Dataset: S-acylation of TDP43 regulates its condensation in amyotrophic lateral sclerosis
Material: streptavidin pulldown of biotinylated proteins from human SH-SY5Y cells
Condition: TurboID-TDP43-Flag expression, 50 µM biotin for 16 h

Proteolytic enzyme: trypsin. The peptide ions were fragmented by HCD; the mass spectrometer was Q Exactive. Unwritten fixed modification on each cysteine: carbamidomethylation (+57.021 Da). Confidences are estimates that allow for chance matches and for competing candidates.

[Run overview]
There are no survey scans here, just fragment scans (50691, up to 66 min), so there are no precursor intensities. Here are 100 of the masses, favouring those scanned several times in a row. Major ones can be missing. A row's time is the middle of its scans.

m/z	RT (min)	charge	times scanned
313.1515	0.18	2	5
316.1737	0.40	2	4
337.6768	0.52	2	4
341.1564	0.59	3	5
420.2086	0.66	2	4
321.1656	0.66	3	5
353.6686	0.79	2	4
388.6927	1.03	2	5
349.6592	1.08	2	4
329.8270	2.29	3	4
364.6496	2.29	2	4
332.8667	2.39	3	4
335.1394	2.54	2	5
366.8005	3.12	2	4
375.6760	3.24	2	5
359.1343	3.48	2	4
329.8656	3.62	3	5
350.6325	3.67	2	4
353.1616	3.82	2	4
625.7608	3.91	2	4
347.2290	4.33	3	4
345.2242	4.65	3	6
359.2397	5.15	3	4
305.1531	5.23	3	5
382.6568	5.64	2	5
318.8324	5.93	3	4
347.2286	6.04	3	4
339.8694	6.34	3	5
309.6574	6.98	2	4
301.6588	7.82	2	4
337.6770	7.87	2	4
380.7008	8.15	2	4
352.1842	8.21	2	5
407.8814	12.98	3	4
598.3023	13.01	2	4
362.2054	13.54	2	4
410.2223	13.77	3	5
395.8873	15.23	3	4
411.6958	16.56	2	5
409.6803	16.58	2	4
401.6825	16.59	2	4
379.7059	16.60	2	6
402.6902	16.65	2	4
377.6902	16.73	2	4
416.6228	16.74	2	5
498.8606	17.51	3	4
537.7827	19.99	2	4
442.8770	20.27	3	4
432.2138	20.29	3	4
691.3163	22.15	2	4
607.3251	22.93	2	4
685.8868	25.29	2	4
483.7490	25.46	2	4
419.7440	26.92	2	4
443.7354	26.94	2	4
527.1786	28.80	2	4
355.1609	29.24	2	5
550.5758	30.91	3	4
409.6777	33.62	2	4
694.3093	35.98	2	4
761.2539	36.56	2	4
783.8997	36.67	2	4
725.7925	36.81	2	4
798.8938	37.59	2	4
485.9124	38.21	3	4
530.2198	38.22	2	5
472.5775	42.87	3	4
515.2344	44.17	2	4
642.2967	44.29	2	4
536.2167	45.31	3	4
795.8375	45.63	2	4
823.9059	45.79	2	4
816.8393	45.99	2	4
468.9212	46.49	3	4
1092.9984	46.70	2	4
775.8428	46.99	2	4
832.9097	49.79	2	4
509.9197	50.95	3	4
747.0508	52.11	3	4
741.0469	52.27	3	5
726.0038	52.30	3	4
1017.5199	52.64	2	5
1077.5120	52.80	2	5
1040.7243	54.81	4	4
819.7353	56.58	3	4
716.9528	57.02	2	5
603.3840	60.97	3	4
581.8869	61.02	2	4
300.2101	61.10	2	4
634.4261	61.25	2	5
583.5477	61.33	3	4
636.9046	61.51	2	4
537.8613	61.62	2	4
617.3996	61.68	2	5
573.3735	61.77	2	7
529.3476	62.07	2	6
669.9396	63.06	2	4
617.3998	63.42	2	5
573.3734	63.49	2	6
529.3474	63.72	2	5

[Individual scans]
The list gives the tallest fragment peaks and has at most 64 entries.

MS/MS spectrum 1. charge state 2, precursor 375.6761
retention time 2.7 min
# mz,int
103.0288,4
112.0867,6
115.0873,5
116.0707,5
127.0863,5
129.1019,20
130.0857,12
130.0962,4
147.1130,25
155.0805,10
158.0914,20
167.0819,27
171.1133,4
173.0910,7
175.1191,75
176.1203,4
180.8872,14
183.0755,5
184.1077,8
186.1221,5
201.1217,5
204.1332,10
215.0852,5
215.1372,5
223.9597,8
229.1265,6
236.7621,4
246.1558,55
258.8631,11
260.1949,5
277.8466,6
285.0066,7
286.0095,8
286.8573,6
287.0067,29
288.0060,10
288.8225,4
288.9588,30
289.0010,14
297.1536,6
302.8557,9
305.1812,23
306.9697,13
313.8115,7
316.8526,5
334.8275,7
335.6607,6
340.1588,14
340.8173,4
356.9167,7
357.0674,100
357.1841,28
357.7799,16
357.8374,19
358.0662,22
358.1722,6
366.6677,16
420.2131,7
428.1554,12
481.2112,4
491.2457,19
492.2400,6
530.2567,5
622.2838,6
Peak identities: 129.1019 [y1-H2O] | 130.0857 [y1-NH3] | 147.1130 [y1] | 186.1221 [y2-H2O] | 204.1332 [y2] | 305.1812 [y3] | 366.6677 [parent-H2O++] | 420.2131 [y4] | 428.1554 [b4-H2O] | 491.2457 [y5] | 622.2838 [y6]
Top candidate: QMADTGK [secure, 99%]
From: Heterogeneous nuclear ribonucleoprotein U (HNRNPU, Q00839)

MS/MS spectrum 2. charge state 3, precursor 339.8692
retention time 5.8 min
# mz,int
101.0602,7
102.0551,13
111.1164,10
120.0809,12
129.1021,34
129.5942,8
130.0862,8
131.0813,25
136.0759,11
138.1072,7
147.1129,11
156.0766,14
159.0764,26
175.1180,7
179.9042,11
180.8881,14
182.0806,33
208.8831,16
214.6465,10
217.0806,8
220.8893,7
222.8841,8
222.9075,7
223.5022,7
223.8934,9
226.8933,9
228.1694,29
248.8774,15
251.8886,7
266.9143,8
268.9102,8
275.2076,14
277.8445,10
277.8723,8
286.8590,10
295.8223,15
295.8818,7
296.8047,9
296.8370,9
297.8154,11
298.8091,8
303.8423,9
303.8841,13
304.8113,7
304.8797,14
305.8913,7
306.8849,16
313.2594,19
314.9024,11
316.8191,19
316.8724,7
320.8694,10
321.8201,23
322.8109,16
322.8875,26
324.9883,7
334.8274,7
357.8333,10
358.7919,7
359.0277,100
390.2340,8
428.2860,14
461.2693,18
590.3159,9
Peak identities: 102.0551 [imm E] | 129.1021 [y1-H2O] | 129.5942 [y2-NH3++] | 130.0862 [y1-NH3] | 138.1072 [y2++] | 147.1129 [y1] | 214.6465 [b4++] | 228.1694 [b2] | 275.2076 [y2] | 313.2594 [a3] | 390.2340 [y3] | 428.2860 [b4] | 461.2693 [y4] | 590.3159 [y5]
Top candidate: GK[Trimethyl]ISEADKK [probable, 85%]
From: Heat shock 70 kDa protein 1A (HSPA1A, P0DMV8)

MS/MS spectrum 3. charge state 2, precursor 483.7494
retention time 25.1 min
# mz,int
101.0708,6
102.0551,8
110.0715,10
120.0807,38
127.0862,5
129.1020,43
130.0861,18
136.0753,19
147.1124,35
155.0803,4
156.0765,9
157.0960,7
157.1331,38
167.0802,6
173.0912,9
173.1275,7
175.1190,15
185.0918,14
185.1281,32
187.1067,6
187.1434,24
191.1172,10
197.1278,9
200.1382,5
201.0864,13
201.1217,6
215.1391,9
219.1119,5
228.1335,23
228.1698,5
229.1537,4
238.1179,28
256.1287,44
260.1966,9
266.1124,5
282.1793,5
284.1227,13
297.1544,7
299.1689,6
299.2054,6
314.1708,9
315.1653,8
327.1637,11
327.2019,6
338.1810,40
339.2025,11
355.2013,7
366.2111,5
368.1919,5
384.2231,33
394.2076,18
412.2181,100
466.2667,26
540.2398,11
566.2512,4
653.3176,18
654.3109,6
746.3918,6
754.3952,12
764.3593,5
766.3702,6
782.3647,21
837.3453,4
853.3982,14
Peak identities: 102.0551 [imm E] | 136.0753 [imm Y] | 157.1331 [a2] | 175.1190 [y1] | 185.1281 [b2] | 314.1708 [b3] | 327.1637 [y5++] | 338.1810 [y2] | 540.2398 [y4] | 653.3176 [y5] | 764.3593 [y6-H2O] | 782.3647 [y6] | 853.3982 [y7]
Top candidate: LAELSDYR [secure, 99%]
From: RNA-binding protein 14 (RBM14, Q96PK6)

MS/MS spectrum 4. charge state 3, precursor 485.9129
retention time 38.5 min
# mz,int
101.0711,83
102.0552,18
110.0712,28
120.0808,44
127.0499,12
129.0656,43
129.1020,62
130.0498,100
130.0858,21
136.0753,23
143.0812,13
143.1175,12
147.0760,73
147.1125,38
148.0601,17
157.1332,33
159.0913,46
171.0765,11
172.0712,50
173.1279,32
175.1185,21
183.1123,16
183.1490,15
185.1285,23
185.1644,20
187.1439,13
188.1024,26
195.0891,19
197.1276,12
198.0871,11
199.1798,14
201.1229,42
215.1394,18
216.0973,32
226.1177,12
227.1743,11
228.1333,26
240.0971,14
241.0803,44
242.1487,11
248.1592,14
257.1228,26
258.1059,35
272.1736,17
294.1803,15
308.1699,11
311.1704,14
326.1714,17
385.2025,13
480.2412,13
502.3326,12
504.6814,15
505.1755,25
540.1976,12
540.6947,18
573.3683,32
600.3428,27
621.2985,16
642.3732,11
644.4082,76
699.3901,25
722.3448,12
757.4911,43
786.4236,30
Peak identities: 101.0711 [imm Q] | 102.0552 [imm E] | 110.0712 [imm H] | 120.0808 [imm F] | 129.1020 [y1-H2O] | 130.0858 [y1-NH3] | 143.1175 [a2] | 147.1125 [y1] | 294.1803 [y2] | 308.1699 [b3] | 480.2412 [y4] | 621.2985 [b6] | 722.3448 [y6]
Top candidate: LGHPDTLNQGEFK [probable, 90%]
From: Protein S100-A9 (S100A9, P06702)

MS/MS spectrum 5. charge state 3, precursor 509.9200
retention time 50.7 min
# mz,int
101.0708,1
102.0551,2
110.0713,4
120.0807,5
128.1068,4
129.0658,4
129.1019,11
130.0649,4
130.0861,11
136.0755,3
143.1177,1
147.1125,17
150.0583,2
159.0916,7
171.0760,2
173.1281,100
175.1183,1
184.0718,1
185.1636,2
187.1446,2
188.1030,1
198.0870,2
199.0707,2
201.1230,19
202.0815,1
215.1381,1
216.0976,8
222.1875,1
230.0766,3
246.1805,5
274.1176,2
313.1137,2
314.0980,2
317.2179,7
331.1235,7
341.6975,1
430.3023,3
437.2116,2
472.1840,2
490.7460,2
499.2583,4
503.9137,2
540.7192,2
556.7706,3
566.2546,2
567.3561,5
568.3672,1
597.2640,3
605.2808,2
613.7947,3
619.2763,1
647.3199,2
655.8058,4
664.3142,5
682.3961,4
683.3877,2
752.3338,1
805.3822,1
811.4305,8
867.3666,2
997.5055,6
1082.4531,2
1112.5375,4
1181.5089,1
Peak identities: 102.0551 [imm E] | 110.0713 [imm H] | 129.1019 [y1-H2O] | 130.0861 [y1-NH3] | 147.1125 [y1] | 159.0916 [imm W] | 173.1281 [a2] | 187.1446 [LT-CO internal] | 188.1030 [TN-CO internal] | 198.0870 [TN-H2O internal] | 201.1230 [b2] | 202.0815 [ND-CO internal] | 215.1381 [LT internal] | 216.0976 [TN internal] | 230.0766 [ND internal] | 246.1805 [y2] | 313.1137 [TND-H2O internal] | 317.2179 [y3] | 331.1235 [TND internal] | 341.6975 [y6++] | 430.3023 [y4] | 437.2116 [DHLA internal] | 490.7460 [y8-NH3++] | 499.2583 [y8++] | 503.9137 [parent-H2O+++] | 540.7192 [b9-H2O++] | 556.7706 [y9++] | 567.3561 [y5] | 597.2640 [b10-H2O++] | 605.2808 [y10-NH3++] | 613.7947 [y10++] | 655.8058 [y11-NH3++] | 664.3142 [y11++] | 811.4305 [y7] | 997.5055 [y8] | 1112.5375 [y9]
Top candidate: SLTNDWEDHLAVK [secure, 99%]
From: Heat shock protein HSP 90-beta (HSP90AB1, P08238) (or a close relative)

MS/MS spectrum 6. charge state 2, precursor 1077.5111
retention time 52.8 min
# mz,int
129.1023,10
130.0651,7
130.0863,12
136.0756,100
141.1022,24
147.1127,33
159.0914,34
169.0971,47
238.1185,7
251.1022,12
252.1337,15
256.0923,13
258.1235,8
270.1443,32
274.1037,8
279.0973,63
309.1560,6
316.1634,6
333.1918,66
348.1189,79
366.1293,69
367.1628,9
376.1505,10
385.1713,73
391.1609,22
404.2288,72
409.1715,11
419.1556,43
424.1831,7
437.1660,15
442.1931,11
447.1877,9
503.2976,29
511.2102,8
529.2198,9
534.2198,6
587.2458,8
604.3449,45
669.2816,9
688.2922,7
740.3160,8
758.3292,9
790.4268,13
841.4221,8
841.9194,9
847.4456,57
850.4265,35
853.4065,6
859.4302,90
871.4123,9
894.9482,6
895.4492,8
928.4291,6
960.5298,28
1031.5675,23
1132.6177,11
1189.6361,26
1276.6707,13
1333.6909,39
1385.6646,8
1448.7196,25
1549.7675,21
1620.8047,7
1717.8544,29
Peak identities: 129.1023 [y1-H2O] | 130.0863 [y1-NH3] | 136.0756 [imm Y] | 141.1022 [AP-CO internal] | 147.1127 [y1] | 159.0914 [imm W] | 169.0971 [AP internal] | 251.1022 [a2] | 252.1337 [PAT-H2O internal] | 256.0923 [DSA-H2O internal] | 258.1235 [AW internal] | 270.1443 [PAT internal] | 274.1037 [DSA internal] | 279.0973 [b2] | 316.1634 [y2-NH3] | 333.1918 [y2] | 348.1189 [b3-H2O] | 366.1293 [b3] | 385.1713 [PATD internal] | 404.2288 [y3] | 409.1715 [a4] | 419.1556 [b4-H2O] | 437.1660 [b4] | 442.1931 [PATDG internal] | 503.2976 [y4] | 534.2198 [b5] | 587.2458 [b6-H2O] | 604.3449 [y5] | 688.2922 [b7-H2O] | 790.4268 [y6] | 847.4456 [y7] | 850.4265 [y17-H2O++] | 859.4302 [y17++] | 894.9482 [y18++] | 895.4492 [y18++ 13C] | 960.5298 [y8] | 1031.5675 [y9] | 1132.6177 [y10] | 1189.6361 [y11] | 1276.6707 [y12] | 1333.6909 [y13] | 1448.7196 [y14] | 1549.7675 [y15] | 1620.8047 [y16] | 1717.8544 [y17]
Top candidate: YDSAPATDGSGTALGWTVAWK [secure, 99%]
From: Streptavidin (P22629, Streptomyces avidinii), a common contaminant

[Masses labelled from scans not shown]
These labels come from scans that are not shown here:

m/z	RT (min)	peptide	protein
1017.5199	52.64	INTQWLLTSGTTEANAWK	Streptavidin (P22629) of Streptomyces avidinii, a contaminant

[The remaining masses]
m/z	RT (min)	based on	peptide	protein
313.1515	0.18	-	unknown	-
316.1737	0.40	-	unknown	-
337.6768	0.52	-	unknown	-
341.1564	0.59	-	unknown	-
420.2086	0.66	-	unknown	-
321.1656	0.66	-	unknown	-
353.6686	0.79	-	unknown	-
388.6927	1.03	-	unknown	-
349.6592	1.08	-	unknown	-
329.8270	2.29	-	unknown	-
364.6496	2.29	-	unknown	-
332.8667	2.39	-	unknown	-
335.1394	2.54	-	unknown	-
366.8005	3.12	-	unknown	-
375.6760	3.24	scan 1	QMADTGK	HNRNPU
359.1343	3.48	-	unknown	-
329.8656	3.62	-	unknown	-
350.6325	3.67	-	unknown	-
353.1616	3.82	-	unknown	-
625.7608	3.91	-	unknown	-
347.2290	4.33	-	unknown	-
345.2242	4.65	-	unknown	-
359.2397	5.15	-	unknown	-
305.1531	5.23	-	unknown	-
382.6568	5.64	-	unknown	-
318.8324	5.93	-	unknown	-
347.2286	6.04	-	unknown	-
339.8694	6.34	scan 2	GK[Trimethyl]ISEADKK	HSPA1A
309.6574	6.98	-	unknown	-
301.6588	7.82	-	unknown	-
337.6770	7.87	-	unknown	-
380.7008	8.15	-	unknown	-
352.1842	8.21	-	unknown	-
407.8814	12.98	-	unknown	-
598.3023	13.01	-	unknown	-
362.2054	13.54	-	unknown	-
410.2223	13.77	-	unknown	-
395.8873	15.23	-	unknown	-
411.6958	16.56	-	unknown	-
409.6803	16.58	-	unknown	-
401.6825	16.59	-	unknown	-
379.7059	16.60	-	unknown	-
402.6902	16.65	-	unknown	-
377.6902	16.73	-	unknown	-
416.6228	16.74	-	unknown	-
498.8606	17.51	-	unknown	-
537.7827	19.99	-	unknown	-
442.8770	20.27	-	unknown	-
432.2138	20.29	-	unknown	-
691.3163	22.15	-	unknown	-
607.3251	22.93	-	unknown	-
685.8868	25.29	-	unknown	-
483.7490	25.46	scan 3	LAELSDYR	RBM14
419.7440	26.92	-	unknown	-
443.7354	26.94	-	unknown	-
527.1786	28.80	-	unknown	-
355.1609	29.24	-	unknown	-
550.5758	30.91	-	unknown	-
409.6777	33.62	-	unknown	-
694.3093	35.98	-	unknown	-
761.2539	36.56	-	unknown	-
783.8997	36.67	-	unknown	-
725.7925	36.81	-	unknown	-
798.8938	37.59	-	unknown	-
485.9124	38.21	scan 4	LGHPDTLNQGEFK	S100A9
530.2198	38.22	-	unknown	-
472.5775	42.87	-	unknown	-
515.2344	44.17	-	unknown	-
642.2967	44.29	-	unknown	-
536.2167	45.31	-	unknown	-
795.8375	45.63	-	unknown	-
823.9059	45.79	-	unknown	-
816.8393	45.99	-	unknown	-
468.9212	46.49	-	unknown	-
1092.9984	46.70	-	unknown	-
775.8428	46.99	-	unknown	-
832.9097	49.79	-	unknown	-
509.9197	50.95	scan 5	SLTNDWEDHLAVK	HSP90AB1 (or a close relative)
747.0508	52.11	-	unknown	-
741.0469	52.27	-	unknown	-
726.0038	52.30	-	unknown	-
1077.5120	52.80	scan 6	YDSAPATDGSGTALGWTVAWK	Streptavidin (P22629) of Streptomyces avidinii, a contaminant
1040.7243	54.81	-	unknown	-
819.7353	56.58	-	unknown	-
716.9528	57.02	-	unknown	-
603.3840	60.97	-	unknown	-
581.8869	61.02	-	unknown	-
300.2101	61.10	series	probably a PEG-type polymer or detergent, in a series 44.026 Da apart in neutral mass	-
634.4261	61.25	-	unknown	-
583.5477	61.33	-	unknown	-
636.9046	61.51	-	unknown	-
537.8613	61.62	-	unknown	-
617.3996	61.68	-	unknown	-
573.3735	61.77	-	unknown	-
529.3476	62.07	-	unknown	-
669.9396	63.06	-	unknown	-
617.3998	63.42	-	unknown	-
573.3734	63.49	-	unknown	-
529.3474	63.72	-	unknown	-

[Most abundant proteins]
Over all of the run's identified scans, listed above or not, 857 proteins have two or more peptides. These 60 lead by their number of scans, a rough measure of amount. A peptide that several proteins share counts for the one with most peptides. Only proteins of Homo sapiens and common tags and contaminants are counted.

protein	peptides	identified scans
Streptavidin (P22629, Streptomyces avidinii), a common contaminant	68	1181
Keratin, type II cytoskeletal 1 (KRT1, P04264), a common contaminant	49	238
Heat shock 70 kDa protein 1A (HSPA1A, P0DMV8)	59	224
Keratin, type I cytoskeletal 10 (KRT10, P13645), a common contaminant	38	182
Actin, cytoplasmic 1 (ACTB, P60709)	27	129
Neuroblast differentiation-associated protein AHNAK (AHNAK, Q09666)	94	120
Trypsin (P00761, Sus scrofa), a common contaminant	18	106
Filamin-A (FLNA, P21333)	80	103
Heat shock cognate 71 kDa protein (HSPA8, P11142)	36	101
Elongation factor 2 (EEF2, P13639)	45	100
Myosin-9 (MYH9, P35579)	60	84
Heterogeneous nuclear ribonucleoprotein A1 (HNRNPA1, P09651) (or a close relative)	31	83
Heat shock protein HSP 90-beta (HSP90AB1, P08238)	32	80
Elongation factor 1-alpha 1 (EEF1A1, P68104) (or a close relative)	29	79
Keratin, type I cytoskeletal 9 (KRT9, P35527), a common contaminant	30	77
Heterogeneous nuclear ribonucleoprotein M (HNRNPM, P52272)	44	76
Heterogeneous nuclear ribonucleoprotein K (HNRNPK, P61978)	22	70
Albumin (ALB, P02769, Bos taurus), a common contaminant	36	68
Keratin, type II cytoskeletal 2 epidermal (KRT2, P35908), a common contaminant	38	67
T-complex protein 1 subunit theta (CCT8, P50990)	33	66
Far upstream element-binding protein 2 (KHSRP, Q92945)	30	64
L-lactate dehydrogenase B chain (LDHB, P07195)	15	61
Probable ATP-dependent RNA helicase DDX5 (DDX5, P17844)	29	58
L-lactate dehydrogenase A chain (LDHA, P00338)	24	55
Tubulin beta-4B chain (TUBB4B, P68371)	21	54
Heterogeneous nuclear ribonucleoprotein F (HNRNPF, P52597)	18	54
Tubulin alpha-1B chain (TUBA1B, P68363) (or a close relative)	28	53
Heterogeneous nuclear ribonucleoprotein U (HNRNPU, Q00839)	26	52
Histone H2AX (H2AX, P16104)	8	50
ATP-dependent RNA helicase A (DHX9, Q08211)	37	49
Nuclear mitotic apparatus protein 1 (NUMA1, Q14980)	43	44
Bifunctional ligase/repressor BirA (birA, P06709, Escherichia coli), a common contaminant	12	44
Desmoplakin (DSP, P15924)	40	40
Eukaryotic initiation factor 4A-I (EIF4A1, P60842)	21	39
Transcription intermediary factor 1-beta (TRIM28, Q13263)	26	38
TAR DNA-binding protein 43 (TARDBP, Q13148)	14	38
Plastin-3 (PLS3, P13797)	26	37
Transgelin-2 (TAGLN2, P37802)	14	37
Keratin, type I cytoskeletal 14 (KRT14, P02533), a common contaminant	21	36
Elongation factor 1-gamma (EEF1G, P26641)	19	36
Annexin A1 (ANXA1, P04083)	16	36
Thioredoxin (TXN, P10599)	8	36
RNA-binding protein 14 (RBM14, Q96PK6)	26	35
Small ribosomal subunit protein uS3 (RPS3, P23396)	16	35
Poly [ADP-ribose] polymerase 1 (PARP1, P09874)	27	34
Non-POU domain-containing octamer-binding protein (NONO, Q15233)	20	34
Ubiquitin-like modifier-activating enzyme 1 (UBA1, P22314)	27	33
Cullin-associated NEDD8-dissociated protein 1 (CAND1, Q86VP6)	27	33
Interleukin enhancer-binding factor 3 (ILF3, Q12906)	23	33
U5 small nuclear ribonucleoprotein 200 kDa helicase (SNRNP200, O75643)	30	32
14-3-3 protein zeta/delta (YWHAZ, P63104)	15	32
Clathrin heavy chain 1 (CLTC, Q00610)	30	31
T-complex protein 1 subunit delta (CCT4, P50991)	22	31
Splicing factor, proline- and glutamine-rich (SFPQ, P23246)	19	31
Heterogeneous nuclear ribonucleoproteins A2/B1 (HNRNPA2B1, P22626)	14	31
Microtubule-associated protein 4 (MAP4, P27816)	25	29
Matrin-3 (MATR3, P43243)	21	29
Keratin, type II cytoskeletal 5 (KRT5, P13647), a common contaminant	20	29
Ras GTPase-activating-like protein IQGAP1 (IQGAP1, P46940)	26	28
X-ray repair cross-complementing protein 6 (XRCC6, P12956)	20	28